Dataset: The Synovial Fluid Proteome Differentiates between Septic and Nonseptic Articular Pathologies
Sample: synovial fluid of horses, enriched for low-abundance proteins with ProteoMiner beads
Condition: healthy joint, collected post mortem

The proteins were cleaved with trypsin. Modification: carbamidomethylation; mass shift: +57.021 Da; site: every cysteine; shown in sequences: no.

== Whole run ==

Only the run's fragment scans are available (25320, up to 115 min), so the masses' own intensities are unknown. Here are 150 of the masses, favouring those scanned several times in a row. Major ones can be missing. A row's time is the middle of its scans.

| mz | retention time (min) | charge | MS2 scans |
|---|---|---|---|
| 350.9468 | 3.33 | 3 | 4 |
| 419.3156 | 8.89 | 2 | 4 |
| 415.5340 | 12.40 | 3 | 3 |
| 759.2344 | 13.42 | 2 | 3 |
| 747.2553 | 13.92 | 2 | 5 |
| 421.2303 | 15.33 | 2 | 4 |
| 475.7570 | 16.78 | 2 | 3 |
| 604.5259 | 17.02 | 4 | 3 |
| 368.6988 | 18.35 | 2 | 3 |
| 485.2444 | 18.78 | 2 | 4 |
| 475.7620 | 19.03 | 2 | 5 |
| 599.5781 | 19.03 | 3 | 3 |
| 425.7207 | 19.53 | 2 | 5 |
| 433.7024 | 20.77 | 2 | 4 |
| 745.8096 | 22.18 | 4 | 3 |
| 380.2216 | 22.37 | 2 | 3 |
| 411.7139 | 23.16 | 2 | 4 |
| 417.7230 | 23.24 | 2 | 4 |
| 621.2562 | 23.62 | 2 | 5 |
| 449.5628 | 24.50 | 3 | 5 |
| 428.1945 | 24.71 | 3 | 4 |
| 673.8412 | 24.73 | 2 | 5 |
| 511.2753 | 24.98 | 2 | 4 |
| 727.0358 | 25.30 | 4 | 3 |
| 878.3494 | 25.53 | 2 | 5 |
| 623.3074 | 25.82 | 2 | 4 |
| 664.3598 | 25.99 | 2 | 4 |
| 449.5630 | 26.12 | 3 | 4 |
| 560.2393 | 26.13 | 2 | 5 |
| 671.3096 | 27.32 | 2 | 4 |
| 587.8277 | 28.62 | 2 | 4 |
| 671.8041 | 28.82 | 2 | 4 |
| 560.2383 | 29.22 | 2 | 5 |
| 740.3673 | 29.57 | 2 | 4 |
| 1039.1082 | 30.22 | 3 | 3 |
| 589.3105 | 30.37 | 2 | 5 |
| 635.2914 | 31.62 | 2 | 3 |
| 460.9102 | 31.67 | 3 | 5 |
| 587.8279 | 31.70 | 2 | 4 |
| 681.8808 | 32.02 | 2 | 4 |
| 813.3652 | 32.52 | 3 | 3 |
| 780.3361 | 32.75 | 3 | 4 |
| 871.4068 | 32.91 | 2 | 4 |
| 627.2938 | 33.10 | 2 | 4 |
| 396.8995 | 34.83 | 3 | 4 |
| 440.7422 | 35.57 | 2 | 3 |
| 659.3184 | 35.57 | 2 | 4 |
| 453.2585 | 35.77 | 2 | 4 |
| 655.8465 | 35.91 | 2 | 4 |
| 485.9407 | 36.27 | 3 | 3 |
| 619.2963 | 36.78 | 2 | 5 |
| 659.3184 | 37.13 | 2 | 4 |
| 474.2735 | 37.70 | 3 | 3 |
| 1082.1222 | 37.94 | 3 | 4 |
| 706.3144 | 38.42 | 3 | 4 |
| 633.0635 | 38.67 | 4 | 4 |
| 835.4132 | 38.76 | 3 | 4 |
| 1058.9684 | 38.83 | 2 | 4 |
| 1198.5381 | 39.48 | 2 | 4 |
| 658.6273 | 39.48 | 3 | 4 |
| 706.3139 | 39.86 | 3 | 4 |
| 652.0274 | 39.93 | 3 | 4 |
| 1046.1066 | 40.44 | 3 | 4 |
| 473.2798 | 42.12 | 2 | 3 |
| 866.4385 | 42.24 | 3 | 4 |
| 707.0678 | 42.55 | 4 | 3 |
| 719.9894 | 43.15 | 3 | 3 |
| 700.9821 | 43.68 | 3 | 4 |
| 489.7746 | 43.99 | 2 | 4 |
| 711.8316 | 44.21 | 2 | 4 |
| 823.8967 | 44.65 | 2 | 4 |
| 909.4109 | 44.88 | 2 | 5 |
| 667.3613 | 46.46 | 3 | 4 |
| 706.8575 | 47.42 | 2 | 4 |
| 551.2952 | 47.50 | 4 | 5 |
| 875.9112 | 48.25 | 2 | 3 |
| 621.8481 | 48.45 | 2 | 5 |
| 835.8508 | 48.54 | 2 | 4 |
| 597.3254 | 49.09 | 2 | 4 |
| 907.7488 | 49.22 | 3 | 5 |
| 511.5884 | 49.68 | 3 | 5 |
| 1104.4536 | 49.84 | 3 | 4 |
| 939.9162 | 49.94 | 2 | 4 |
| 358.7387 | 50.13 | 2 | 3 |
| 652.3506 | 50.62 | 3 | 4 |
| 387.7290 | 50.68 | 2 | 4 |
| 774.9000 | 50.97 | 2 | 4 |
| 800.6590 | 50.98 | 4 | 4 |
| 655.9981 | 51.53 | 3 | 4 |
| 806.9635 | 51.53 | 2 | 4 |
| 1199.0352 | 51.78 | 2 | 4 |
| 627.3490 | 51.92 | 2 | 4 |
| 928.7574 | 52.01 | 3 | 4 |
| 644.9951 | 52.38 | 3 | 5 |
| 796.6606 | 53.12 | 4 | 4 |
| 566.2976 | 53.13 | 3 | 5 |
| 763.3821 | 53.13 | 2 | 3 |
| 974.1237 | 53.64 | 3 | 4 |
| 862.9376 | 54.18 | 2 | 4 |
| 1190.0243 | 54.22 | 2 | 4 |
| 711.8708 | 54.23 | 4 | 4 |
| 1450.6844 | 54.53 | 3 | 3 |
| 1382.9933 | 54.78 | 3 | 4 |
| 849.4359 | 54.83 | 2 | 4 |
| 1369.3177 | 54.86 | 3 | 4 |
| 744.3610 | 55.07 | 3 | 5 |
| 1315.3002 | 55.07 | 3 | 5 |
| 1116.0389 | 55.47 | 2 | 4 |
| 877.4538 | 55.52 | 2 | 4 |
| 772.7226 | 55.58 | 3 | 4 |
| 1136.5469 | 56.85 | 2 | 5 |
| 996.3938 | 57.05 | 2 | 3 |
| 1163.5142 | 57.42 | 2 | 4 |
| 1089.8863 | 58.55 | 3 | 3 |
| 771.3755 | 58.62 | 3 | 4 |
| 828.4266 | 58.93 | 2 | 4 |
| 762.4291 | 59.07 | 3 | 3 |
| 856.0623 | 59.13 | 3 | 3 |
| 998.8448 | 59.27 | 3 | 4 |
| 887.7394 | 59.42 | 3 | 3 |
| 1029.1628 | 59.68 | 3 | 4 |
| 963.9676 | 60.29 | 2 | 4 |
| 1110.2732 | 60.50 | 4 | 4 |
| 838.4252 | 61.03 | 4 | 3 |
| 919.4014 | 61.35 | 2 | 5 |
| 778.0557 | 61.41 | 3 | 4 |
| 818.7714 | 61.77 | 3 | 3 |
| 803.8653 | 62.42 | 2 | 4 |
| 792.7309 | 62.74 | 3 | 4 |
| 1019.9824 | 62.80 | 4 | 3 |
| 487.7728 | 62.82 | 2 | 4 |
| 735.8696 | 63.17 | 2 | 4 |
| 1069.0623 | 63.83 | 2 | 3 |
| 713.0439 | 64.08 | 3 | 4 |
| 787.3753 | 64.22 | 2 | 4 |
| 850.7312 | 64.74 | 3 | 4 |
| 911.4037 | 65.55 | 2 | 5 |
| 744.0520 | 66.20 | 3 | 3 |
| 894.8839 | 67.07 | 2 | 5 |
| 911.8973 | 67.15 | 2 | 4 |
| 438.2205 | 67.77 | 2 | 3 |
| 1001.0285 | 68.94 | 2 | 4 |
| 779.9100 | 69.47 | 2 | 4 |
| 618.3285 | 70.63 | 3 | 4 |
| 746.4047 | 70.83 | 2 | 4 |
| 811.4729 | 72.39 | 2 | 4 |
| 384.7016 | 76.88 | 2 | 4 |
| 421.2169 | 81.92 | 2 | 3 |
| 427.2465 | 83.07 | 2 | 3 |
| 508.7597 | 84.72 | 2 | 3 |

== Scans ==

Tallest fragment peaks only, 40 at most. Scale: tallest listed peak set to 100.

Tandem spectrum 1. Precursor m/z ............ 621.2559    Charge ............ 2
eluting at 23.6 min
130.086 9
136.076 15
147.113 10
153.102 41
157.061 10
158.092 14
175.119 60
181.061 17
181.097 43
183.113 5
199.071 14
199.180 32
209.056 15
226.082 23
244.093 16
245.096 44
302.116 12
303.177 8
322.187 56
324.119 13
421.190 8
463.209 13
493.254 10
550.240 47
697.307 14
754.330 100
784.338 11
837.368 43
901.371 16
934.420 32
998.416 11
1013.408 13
Suggested sequence: ENPM[+15.9949]GFSCQR, 99%
From: Complement C3 (C3, A0A9L0RG95)
Labelled peaks: 158.092 -> y1-NH3, 175.119 -> y1, 226.082 -> b2-H2O, 244.093 -> b2, 245.096 -> internal-PM[+15.9949], 302.116 -> internal-PM[+15.9949]G, 303.177 -> y2, 324.119 -> b3-NH3, 463.209 -> y3, 550.240 -> y4, 697.307 -> y5, 754.330 -> y6, 837.368 -> y7-CH4SO, 901.371 -> y7, 934.420 -> y8-CH4SO, 998.416 -> y8

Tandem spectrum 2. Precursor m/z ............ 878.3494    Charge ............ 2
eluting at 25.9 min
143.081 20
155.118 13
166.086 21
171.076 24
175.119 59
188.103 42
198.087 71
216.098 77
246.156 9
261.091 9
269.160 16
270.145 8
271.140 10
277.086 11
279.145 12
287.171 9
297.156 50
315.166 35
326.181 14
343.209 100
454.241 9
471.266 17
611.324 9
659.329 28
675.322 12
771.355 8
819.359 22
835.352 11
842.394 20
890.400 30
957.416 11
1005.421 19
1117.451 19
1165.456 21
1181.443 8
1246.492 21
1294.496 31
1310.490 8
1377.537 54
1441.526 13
Suggested sequence: NTVM[+15.9949]ECDACGMQPAR, 99%
From: Cartilage oligomeric matrix protein (COMP, F6U3D3)
Labelled peaks: 175.119 -> y1, 188.103 -> a2, 198.087 -> b2-H2O, 216.098 -> b2, 246.156 -> y2, 277.086 -> internal-M[+15.9949]E, 287.171 -> a3, 297.156 -> b3-H2O, 315.166 -> b3, 326.181 -> y3-NH3, 343.209 -> y3, 454.241 -> y4-NH3, 471.266 -> y4, 659.329 -> y6, 819.359 -> y7, 890.400 -> y8, 1005.421 -> y9, 1165.456 -> y10, 1294.496 -> y11, 1377.537 -> y12-CH4SO, 1441.526 -> y12

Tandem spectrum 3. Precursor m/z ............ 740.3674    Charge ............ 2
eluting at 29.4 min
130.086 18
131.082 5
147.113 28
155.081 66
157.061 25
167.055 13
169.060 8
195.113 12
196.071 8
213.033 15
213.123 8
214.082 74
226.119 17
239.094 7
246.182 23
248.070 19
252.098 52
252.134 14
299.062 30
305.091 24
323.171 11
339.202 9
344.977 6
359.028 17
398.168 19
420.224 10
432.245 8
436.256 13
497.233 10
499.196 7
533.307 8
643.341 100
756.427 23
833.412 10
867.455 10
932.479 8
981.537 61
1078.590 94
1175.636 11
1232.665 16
Suggested sequence: SCGPPPQLPNGEVK, 99%
From: Complement factor H (CFH, F7E3H8)
Labelled peaks: 130.086 -> y1-NH3, 147.113 -> y1, 155.081 -> internal-GP, 195.113 -> internal-PP, 226.119 -> internal-PQ, 246.182 -> y2, 248.070 -> b2, 252.134 -> internal-GPP, 305.091 -> b3, 323.171 -> internal-PPQ, 339.202 -> internal-PQL, 398.168 -> internal-PNGE, 420.224 -> internal-PPPQ, 432.245 -> y4, 436.256 -> internal-PPQL, 497.233 -> internal-PNGEV, 499.196 -> b5, 533.307 -> internal-PPPQL, 643.341 -> y6, 756.427 -> y7, 867.455 -> y8-NH3, 981.537 -> y9, 1078.590 -> y10, 1175.636 -> y11, 1232.665 -> y12

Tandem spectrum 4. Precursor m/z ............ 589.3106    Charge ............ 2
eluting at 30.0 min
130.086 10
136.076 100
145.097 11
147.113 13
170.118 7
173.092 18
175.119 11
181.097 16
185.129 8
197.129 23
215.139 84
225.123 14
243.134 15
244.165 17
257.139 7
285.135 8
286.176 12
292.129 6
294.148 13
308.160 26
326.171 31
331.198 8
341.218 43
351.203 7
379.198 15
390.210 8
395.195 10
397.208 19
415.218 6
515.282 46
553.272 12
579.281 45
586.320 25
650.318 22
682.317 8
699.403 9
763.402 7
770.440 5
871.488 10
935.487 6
Suggested sequence: EITALAPSTM[+15.9949]K, 99%
From: Actin, cytoplasmic 1 (ACTB, P60708)
Labelled peaks: 130.086 -> y1-NH3, 147.113 -> y1, 215.139 -> a2, 225.123 -> b2-H2O, 243.134 -> b2, 286.176 -> internal-ITA, 294.148 -> y2, 326.171 -> b3-H2O, 331.198 -> y3-CH4SO, 395.195 -> y3, 397.208 -> b4-H2O, 415.218 -> b4, 515.282 -> y5-CH4SO, 579.281 -> y5, 586.320 -> y6-CH4SO, 650.318 -> y6, 699.403 -> y7-CH4SO, 763.402 -> y7, 770.440 -> y8-CH4SO, 871.488 -> y9-CH4SO, 935.487 -> y9

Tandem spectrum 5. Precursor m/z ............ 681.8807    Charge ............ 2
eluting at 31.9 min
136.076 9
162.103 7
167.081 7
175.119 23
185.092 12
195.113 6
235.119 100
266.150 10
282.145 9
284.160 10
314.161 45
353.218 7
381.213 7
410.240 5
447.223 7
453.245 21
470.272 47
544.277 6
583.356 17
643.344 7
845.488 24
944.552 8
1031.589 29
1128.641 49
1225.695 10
Suggested sequence: HPPSVYVLPPTR, 99%
From: Ig mu chain C region (IGHM, A0A3Q2H908)
Labelled peaks: 136.076 -> immonium Y, 167.081 -> internal-PS-H2O, 175.119 -> y1, 185.092 -> internal-PS, 195.113 -> internal-PP, 235.119 -> b2, 266.150 -> internal-PSV-H2O, 282.145 -> internal-PPS, 284.160 -> internal-PSV, 314.161 -> b3-H2O, 381.213 -> internal-PPSV, 447.223 -> internal-PSVY, 453.245 -> y4-NH3, 470.272 -> y4, 544.277 -> internal-PPSVY, 583.356 -> y5, 643.344 -> internal-PPSVYV, 845.488 -> y7, 944.552 -> y8, 1031.589 -> y9, 1128.641 -> y10, 1225.695 -> y11

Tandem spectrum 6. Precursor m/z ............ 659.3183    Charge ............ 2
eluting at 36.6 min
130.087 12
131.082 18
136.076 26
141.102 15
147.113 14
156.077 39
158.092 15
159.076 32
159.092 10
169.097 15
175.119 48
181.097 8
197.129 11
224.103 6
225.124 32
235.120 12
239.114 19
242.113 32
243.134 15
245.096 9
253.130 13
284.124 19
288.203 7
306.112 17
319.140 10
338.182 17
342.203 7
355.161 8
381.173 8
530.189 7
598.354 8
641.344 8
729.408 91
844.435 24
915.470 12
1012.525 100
Suggested sequence: SAM[+15.9949]PADAPLCLR, 99%
From: Fibromodulin (FMOD, A2Q126)
Labelled peaks: 131.082 -> a2, 141.102 -> internal-PA-CO, 158.092 -> y1-NH3, 159.076 -> b2, 169.097 -> internal-PA, 175.119 -> y1, 242.113 -> b3-CH4SO, 245.096 -> internal-M[+15.9949]P, 284.124 -> internal-PAD, 288.203 -> y2, 306.112 -> b3, 355.161 -> internal-PADA, 641.344 -> y5-NH3, 729.408 -> y6, 844.435 -> y7, 915.470 -> y8, 1012.525 -> y9

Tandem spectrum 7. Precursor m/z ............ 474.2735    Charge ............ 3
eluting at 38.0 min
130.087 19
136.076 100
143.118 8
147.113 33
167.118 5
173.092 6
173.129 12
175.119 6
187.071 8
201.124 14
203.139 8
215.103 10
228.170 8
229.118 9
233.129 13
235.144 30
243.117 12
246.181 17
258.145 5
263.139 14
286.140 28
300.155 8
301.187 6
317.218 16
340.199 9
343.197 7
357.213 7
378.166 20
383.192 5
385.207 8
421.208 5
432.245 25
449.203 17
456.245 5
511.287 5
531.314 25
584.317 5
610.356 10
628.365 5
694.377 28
Suggested sequence: VKDLATVYVDAVK, 99%
From: Apolipoprotein A-I (APOA1, A0A9L0RR06)
Labelled peaks: 130.087 -> y1-NH3, 136.076 -> immonium Y, 147.113 -> y1, 173.092 -> internal-AT, 173.129 -> internal-TV-CO, 187.071 -> internal-DA, 201.124 -> internal-TV, 215.103 -> internal-VD, 228.170 -> b2, 229.118 -> internal-DL, 235.144 -> internal-VY-CO, 246.181 -> y2, 263.139 -> internal-VY, 286.140 -> internal-VDA, 300.155 -> internal-DLA, 317.218 -> y3, 343.197 -> b3, 357.213 -> internal-KDL, 378.166 -> internal-YVD, 385.207 -> internal-VDAV, 432.245 -> y4, 449.203 -> internal-YVDA, 531.314 -> y5, 610.356 -> b6-H2O, 628.365 -> b6, 694.377 -> y6

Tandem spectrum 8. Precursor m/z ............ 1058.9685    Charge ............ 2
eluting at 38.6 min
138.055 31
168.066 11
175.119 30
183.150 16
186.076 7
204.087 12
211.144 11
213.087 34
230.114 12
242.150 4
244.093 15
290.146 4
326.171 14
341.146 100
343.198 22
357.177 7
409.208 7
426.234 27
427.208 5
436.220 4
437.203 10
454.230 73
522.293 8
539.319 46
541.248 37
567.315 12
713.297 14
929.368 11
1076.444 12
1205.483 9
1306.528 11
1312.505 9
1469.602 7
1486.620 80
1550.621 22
Suggested sequence: LPDQLPM[+15.9949]TEFSEGDNHDR, 99%
From: Clusterin (CLU, Q29482)
Labelled peaks: 175.119 -> y1, 183.150 -> a2, 211.144 -> b2, 213.087 -> internal-PD, 242.150 -> internal-QL, 244.093 -> internal-DQ, 290.146 -> y2, 326.171 -> b3, 341.146 -> internal-PDQ, 357.177 -> internal-DQL, 426.234 -> a4, 427.208 -> y3, 436.220 -> b4-H2O, 437.203 -> b4-NH3, 454.230 -> b4, 539.319 -> a5, 541.248 -> y4, 567.315 -> b5, 713.297 -> y6, 929.368 -> y8, 1076.444 -> y9, 1205.483 -> y10, 1306.528 -> y11, 1486.620 -> y13-CH4SO, 1550.621 -> y13

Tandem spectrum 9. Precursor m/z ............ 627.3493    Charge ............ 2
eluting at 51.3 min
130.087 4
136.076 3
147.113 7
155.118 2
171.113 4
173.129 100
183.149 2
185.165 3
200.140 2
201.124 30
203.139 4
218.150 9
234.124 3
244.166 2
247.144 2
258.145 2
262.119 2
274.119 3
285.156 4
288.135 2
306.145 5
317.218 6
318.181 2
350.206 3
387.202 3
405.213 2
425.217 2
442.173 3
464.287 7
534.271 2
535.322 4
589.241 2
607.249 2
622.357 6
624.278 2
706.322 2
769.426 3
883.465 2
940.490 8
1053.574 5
Suggested sequence: TVLGNFSAFVAK, 99%
From: Albumin (ALB, P35747)
Labelled peaks: 130.087 -> y1-NH3, 147.113 -> y1, 171.113 -> internal-LG, 173.129 -> a2, 200.140 -> y2-H2O, 201.124 -> b2, 218.150 -> y2, 234.124 -> internal-NF-CO, 247.144 -> internal-FV, 262.119 -> internal-NF, 285.156 -> internal-LGN, 288.135 -> internal-FSA-H2O, 306.145 -> internal-FSA, 317.218 -> y3, 318.181 -> internal-AFV, 405.213 -> internal-SAFV, 464.287 -> y4, 535.322 -> y5, 622.357 -> y6, 769.426 -> y7, 883.465 -> y8, 940.490 -> y9, 1053.574 -> y10

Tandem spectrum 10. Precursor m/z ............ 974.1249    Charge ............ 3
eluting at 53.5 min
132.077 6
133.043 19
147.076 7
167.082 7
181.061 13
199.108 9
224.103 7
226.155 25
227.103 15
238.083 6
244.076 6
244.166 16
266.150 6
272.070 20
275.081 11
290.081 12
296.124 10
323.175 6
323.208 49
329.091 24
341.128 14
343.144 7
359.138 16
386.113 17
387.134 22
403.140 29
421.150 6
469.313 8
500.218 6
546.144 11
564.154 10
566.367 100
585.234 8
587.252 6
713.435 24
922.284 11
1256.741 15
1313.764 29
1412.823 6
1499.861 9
Suggested sequence: ECGGCPTCPECLSVGPSVFIFPPKPK, 90%
From: a variant or close relative of Immunoglobulin heavy constant mu (IGHM, A0A5F5PLA4)
Labelled peaks: 133.043 -> immonium C(cam), 199.108 -> internal-PT, 226.155 -> y2-H2O, 227.103 -> internal-PE, 244.166 -> y2, 272.070 -> b2-H2O, 275.081 -> internal-CGG, 290.081 -> b2, 323.208 -> internal-PPK, 329.091 -> b3-H2O, 341.128 -> internal-CPT-H2O, 359.138 -> internal-CPT, 386.113 -> b4-H2O, 387.134 -> internal-CPE, 469.313 -> y4, 500.218 -> internal-PECL, 546.144 -> b5-H2O, 564.154 -> b5, 566.367 -> y5, 585.234 -> internal-PTCPE, 587.252 -> internal-PECLS, 713.435 -> y6, 922.284 -> b8, 1256.741 -> y11, 1313.764 -> y12, 1412.823 -> y13, 1499.861 -> y14

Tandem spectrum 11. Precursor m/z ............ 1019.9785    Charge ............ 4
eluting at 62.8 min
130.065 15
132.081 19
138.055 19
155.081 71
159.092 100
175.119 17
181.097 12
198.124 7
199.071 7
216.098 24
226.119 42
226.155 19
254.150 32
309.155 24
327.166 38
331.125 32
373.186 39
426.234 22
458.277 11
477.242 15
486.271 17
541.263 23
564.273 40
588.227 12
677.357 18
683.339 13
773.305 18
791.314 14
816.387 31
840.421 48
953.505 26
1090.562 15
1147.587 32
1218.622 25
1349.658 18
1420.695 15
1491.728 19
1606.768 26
Suggested sequence: DTSSGGTGQPQFISQDWPGVPTQVDAAMAGHIYISGSASR, 90%
From: Vitronectin (VTN, F6V881)
Labelled peaks: 155.081 -> internal-PG, 159.092 -> immonium W, 175.119 -> y1, 198.124 -> internal-QP-CO, 199.071 -> b2-H2O, 216.098 -> internal-SQ, 226.119 -> internal-QP, 254.150 -> internal-PGV, 309.155 -> internal-PTQ-H2O, 327.166 -> internal-PTQ, 331.125 -> internal-SQD, 373.186 -> internal-PQF, 426.234 -> internal-VPTQ, 477.242 -> y5, 486.271 -> internal-PQFI, 541.263 -> internal-PTQVD, 564.273 -> y6, 588.227 -> b7-H2O, 677.357 -> y7, 773.305 -> b9-H2O, 791.314 -> b9, 840.421 -> y8, 953.505 -> y9, 1090.562 -> y10, 1147.587 -> y11, 1218.622 -> y12, 1349.658 -> y13, 1420.695 -> y14, 1491.728 -> y15, 1606.768 -> y16

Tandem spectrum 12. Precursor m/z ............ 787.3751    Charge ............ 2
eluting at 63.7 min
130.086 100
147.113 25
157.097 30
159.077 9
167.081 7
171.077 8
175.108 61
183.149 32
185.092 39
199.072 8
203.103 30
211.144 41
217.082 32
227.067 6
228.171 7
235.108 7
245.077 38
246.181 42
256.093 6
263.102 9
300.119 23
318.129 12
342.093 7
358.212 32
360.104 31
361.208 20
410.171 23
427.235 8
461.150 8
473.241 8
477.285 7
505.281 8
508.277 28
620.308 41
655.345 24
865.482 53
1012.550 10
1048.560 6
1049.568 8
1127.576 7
Suggested sequence: TTDEDFPLFFDVK, 99%
From: Prothrombin (F2, F7BFJ1)
Labelled peaks: 130.086 -> y1-NH3, 147.113 -> y1, 175.108 -> a2, 183.149 -> internal-PL-CO, 185.092 -> b2-H2O, 199.072 -> internal-TD-H2O, 203.103 -> b2, 211.144 -> internal-PL, 217.082 -> internal-TD, 227.067 -> internal-DE-H2O, 228.171 -> y2-H2O, 235.108 -> internal-DF-CO, 245.077 -> internal-DE, 246.181 -> y2, 263.102 -> internal-DF, 300.119 -> b3-H2O, 318.129 -> b3, 342.093 -> internal-DED-H2O, 358.212 -> internal-FPL, 360.104 -> internal-DED, 361.208 -> y3, 410.171 -> internal-FFD, 461.150 -> internal-TDED, 473.241 -> internal-DFPL, 505.281 -> internal-FPLF, 508.277 -> y4, 620.308 -> internal-PLFFD, 655.345 -> y5, 865.482 -> y7, 1012.550 -> y8, 1127.576 -> y9

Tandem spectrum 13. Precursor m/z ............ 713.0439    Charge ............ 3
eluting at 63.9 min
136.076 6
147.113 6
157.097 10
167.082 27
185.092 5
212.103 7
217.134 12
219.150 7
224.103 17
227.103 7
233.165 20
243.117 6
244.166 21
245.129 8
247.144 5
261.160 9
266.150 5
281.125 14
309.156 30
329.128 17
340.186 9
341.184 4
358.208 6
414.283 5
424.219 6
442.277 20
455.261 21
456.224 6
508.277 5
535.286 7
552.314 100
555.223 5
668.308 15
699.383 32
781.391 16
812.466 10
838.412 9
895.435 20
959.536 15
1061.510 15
Suggested sequence: CPAPELLGGPSVFIFPPNPK, 99%
From: Immunoglobulin heavy constant mu (IGHM, A0A3Q2I9S7)
Labelled peaks: 147.113 -> y1, 157.097 -> internal-PS-CO, 167.082 -> internal-PS-H2O, 185.092 -> internal-PS, 212.103 -> internal-PN, 217.134 -> internal-FP-CO, 219.150 -> internal-VF-CO, 227.103 -> internal-PE, 233.165 -> internal-FI-CO, 244.166 -> y2, 245.129 -> internal-FP, 247.144 -> internal-VF, 261.160 -> internal-FI, 266.150 -> internal-PAP, 309.156 -> internal-PPN, 329.128 -> b3, 340.186 -> internal-PEL, 341.184 -> y3-NH3, 358.208 -> y3, 455.261 -> y4, 456.224 -> internal-FPPN, 508.277 -> internal-PAPEL, 535.286 -> y5-NH3, 552.314 -> y5, 555.223 -> b5, 668.308 -> b6, 699.383 -> y6, 781.391 -> b7, 812.466 -> y7, 838.412 -> b8, 895.435 -> b9, 959.536 -> y8, 1061.510 -> b11-H2O

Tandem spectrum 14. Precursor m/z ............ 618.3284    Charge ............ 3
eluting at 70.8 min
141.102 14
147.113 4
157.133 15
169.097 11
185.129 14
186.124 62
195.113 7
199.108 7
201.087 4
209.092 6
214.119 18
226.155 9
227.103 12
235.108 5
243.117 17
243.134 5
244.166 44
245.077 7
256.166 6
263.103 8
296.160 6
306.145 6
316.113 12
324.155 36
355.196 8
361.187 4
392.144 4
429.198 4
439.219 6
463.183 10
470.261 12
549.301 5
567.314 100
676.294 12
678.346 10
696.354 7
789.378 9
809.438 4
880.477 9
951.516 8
Suggested sequence: NVFDEAILAALEPPEPK, 99%
From: Cell division control protein 42 homolog (CDC42, A0A9L0SM89)
Labelled peaks: 147.113 -> y1, 157.133 -> internal-AI-CO, 185.129 -> internal-AI, 186.124 -> a2, 195.113 -> internal-PP, 199.108 -> internal-EP-CO, 201.087 -> internal-EA, 209.092 -> internal-EP-H2O, 214.119 -> b2, 226.155 -> y2-H2O, 227.103 -> internal-EP, 235.108 -> internal-FD-CO, 243.134 -> internal-LE, 244.166 -> y2, 245.077 -> internal-DE, 256.166 -> internal-LAA, 263.103 -> internal-FD, 306.145 -> internal-EPP-H2O, 316.113 -> internal-DEA, 324.155 -> internal-EPP, 355.196 -> y3-H2O, 361.187 -> b3, 392.144 -> internal-FDE, 429.198 -> internal-DEAI, 463.183 -> internal-FDEA, 470.261 -> y4, 549.301 -> y5-H2O, 567.314 -> y5, 676.294 -> b6, 678.346 -> y6-H2O, 696.354 -> y6, 789.378 -> b7, 809.438 -> y7, 880.477 -> y8, 951.516 -> y9

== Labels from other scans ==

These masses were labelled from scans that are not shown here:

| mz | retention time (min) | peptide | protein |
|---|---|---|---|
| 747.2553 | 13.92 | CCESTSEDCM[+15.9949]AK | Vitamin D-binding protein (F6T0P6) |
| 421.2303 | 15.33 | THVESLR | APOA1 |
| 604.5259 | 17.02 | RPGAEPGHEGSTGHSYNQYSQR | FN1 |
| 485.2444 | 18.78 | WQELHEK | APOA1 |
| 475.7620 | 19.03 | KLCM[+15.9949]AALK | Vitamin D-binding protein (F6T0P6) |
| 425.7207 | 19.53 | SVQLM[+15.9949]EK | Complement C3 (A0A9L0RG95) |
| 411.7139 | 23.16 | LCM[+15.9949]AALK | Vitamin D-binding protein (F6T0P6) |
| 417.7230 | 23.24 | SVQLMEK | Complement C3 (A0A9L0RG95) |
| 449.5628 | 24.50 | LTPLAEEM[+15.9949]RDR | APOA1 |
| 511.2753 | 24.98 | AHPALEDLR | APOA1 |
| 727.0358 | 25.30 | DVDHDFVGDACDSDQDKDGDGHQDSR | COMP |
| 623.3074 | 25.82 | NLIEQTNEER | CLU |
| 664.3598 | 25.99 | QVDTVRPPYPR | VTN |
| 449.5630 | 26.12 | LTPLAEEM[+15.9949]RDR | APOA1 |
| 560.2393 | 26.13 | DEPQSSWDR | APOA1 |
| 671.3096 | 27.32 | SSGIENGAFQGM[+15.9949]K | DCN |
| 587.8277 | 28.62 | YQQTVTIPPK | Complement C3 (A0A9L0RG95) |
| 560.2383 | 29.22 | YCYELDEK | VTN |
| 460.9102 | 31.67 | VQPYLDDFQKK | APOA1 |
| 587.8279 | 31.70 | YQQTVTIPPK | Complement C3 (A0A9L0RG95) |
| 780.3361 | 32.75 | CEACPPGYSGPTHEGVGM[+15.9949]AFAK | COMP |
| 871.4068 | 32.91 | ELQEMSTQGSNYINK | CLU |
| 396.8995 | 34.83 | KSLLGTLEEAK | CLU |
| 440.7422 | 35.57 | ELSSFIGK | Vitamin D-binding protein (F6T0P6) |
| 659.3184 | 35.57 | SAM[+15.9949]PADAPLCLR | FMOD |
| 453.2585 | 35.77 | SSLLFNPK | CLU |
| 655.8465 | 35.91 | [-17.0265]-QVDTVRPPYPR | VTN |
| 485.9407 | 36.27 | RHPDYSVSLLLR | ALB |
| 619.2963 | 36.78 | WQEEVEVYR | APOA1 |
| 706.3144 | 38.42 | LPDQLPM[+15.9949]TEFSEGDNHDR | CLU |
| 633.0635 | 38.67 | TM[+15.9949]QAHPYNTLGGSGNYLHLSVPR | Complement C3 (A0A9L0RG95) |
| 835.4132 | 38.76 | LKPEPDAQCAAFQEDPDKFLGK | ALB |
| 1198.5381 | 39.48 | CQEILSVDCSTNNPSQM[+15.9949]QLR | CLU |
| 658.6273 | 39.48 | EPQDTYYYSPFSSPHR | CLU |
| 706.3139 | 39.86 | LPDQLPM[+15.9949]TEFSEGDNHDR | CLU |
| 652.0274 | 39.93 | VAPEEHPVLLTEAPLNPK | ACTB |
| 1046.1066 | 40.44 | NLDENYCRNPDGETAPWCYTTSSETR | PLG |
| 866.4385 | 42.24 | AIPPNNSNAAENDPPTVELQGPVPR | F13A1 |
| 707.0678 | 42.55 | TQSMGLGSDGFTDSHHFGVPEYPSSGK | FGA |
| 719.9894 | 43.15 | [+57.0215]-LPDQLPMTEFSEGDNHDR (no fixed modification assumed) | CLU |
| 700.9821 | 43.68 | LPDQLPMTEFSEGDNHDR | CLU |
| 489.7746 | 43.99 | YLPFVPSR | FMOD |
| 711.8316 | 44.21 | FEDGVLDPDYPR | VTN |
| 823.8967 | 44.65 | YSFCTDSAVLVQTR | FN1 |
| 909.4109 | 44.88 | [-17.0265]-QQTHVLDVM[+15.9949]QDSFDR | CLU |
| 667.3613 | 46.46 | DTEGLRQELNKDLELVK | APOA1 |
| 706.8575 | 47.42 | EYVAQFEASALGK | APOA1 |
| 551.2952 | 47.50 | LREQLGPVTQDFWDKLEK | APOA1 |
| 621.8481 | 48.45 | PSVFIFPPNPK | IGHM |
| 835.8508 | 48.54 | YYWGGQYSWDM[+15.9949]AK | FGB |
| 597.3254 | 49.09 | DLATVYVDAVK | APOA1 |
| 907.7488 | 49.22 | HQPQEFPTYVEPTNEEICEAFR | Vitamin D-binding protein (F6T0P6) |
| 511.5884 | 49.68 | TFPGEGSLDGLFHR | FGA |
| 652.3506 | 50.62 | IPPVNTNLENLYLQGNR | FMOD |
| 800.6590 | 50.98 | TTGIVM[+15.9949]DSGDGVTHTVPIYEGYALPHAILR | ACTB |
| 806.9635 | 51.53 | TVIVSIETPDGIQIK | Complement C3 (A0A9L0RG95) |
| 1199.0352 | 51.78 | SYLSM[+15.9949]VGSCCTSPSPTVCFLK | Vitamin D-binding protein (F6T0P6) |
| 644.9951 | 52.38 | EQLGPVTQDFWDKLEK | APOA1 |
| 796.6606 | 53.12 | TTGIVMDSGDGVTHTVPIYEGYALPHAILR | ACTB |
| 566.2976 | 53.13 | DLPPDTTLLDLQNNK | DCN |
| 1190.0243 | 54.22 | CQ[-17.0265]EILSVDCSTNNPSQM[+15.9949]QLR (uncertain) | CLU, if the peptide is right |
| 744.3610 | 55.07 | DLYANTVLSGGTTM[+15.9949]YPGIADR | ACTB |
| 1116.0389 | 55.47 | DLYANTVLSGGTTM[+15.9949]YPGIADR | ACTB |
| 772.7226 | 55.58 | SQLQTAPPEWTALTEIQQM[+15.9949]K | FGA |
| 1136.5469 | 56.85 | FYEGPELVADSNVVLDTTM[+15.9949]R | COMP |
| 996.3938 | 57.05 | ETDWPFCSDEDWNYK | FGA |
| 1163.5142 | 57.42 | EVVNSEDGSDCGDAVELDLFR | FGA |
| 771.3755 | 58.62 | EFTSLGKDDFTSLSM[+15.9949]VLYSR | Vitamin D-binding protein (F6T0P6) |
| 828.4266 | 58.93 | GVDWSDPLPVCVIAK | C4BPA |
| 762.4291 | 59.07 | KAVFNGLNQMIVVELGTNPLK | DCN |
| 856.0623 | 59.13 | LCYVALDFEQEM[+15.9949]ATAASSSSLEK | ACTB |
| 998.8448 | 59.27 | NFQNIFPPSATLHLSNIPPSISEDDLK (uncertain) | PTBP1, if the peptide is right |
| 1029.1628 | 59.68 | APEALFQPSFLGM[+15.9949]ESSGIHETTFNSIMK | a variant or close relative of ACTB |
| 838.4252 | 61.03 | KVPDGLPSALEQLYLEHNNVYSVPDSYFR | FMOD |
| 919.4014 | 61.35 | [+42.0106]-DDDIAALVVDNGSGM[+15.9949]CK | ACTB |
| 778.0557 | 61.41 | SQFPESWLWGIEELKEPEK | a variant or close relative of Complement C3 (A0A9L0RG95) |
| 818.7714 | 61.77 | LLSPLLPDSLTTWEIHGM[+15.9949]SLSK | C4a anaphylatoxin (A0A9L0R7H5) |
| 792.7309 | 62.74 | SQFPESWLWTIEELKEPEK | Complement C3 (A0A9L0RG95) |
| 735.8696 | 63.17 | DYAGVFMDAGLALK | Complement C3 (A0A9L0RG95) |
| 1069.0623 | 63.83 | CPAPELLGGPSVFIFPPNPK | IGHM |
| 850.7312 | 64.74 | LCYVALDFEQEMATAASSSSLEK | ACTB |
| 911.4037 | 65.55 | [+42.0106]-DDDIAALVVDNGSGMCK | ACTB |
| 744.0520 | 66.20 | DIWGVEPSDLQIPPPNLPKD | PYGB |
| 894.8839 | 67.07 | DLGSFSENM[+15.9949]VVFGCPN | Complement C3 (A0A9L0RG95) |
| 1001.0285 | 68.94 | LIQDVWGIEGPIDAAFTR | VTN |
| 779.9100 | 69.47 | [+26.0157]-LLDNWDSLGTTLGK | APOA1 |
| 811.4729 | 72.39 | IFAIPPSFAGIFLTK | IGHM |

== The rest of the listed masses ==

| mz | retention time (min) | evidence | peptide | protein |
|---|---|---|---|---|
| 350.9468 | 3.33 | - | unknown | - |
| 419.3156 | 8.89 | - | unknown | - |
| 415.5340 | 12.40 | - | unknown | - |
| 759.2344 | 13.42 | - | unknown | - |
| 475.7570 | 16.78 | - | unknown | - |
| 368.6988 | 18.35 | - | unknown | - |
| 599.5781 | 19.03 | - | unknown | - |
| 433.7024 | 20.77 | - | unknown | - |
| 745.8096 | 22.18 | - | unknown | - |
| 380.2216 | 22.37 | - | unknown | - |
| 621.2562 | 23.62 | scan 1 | ENPM[+15.9949]GFSCQR | Complement C3 (A0A9L0RG95) |
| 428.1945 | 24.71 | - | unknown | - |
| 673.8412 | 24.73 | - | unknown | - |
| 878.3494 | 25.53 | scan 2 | NTVM[+15.9949]ECDACGMQPAR | COMP |
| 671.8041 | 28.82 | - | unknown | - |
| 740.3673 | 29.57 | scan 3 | SCGPPPQLPNGEVK | CFH |
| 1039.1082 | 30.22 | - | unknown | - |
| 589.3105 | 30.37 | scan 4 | EITALAPSTM[+15.9949]K | ACTB |
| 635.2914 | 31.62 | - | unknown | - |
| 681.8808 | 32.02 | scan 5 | HPPSVYVLPPTR | IGHM |
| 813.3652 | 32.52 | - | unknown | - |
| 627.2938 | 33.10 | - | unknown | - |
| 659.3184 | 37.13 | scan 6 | SAM[+15.9949]PADAPLCLR | FMOD |
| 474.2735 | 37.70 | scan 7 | VKDLATVYVDAVK | APOA1 |
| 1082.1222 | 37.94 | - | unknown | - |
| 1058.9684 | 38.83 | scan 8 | LPDQLPM[+15.9949]TEFSEGDNHDR | CLU |
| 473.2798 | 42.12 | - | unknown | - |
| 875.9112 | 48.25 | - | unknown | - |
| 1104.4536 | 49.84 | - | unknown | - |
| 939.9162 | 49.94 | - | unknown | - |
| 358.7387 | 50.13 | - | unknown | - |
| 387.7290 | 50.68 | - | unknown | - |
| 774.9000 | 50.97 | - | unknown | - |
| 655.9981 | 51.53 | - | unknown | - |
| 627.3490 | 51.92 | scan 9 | TVLGNFSAFVAK | ALB |
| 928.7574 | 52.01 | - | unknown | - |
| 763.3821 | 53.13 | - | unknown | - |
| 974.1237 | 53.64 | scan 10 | ECGGCPTCPECLSVGPSVFIFPPKPK | a variant or close relative of IGHM |
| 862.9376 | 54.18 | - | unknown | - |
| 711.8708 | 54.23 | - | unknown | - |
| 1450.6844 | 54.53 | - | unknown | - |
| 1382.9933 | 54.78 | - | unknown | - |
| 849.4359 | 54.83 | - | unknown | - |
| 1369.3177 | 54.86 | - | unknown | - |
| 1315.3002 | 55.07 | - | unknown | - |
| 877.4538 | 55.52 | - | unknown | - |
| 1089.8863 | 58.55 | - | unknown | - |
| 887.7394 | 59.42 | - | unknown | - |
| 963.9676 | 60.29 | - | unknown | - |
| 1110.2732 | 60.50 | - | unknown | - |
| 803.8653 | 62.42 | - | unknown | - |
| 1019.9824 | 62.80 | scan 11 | DTSSGGTGQPQFISQDWPGVPTQVDAAMAGHIYISGSASR | VTN |
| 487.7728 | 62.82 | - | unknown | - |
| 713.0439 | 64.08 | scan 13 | CPAPELLGGPSVFIFPPNPK | IGHM |
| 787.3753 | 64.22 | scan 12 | TTDEDFPLFFDVK | Prothrombin (F7BFJ1) |
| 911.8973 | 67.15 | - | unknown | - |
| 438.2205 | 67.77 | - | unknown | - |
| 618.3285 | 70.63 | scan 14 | NVFDEAILAALEPPEPK | CDC42 |
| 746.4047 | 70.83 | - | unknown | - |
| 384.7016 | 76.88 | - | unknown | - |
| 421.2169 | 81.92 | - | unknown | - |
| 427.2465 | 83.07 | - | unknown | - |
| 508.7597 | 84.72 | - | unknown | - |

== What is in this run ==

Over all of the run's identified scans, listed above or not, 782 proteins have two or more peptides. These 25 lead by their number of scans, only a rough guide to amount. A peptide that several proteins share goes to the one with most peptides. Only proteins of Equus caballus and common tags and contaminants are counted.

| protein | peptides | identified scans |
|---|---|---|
| Complement C3 (C3, A0A9L0RG95) | 163 | 387 |
| Apolipoprotein A-I (APOA1, A0A9L0RR06) | 52 | 301 |
| Clusterin (CLU, Q29482) | 43 | 295 |
| Actin, cytoplasmic 1 (ACTB, P60708) | 38 | 175 |
| Fibronectin (FN1, Q28377) | 95 | 166 |
| Vitamin D-binding protein (GC, F6T0P6) | 43 | 165 |
| Albumin (ALB, P35747) | 67 | 160 |
| Complement factor H (CFH, F7E3H8) | 69 | 158 |
| Fibrinogen alpha chain (FGA, A0A3Q2HTG2) | 52 | 155 |
| Cartilage oligomeric matrix protein (COMP, F6U3D3) | 48 | 153 |
| C4a anaphylatoxin (LOC100059239, A0A9L0R7H5) | 89 | 150 |
| Talin 1 (TLN1, A0A9L0T6A2) | 99 | 127 |
| Decorin (DCN, O46542) | 29 | 110 |
| Thrombospondin-4 (THBS4, F7E0P3) | 52 | 105 |
| Pyruvate kinase (PKM, A0A3Q2I196) | 45 | 92 |
| Fibrinogen beta chain (FGB, F6PH38) | 41 | 90 |
| Prothrombin (F2, F7BFJ1) | 37 | 89 |
| Plasminogen (PLG, A0A9L0SQ87) | 51 | 87 |
| Ras GTPase-activating-like protein IQGAP1 (IQGAP1, A0A3Q2HXB2) | 64 | 79 |
| Fibulin-1 (FBLN1, A0A3Q2GXX5) | 41 | 79 |
| Complement component 4 binding protein alpha (C4BPA, A0A3Q2HVB6) | 34 | 77 |
| Complement C5 (C5, A0A9L0RMF3) | 61 | 74 |
| Fibrinogen gamma chain (FGG, F6W2Y1) | 29 | 70 |
| Apolipoprotein A-IV (APOA4, A0A5F5PEE6) | 39 | 69 |
| Alpha-1,4 glucan phosphorylase (PYGB, F6ZD04) | 48 | 64 |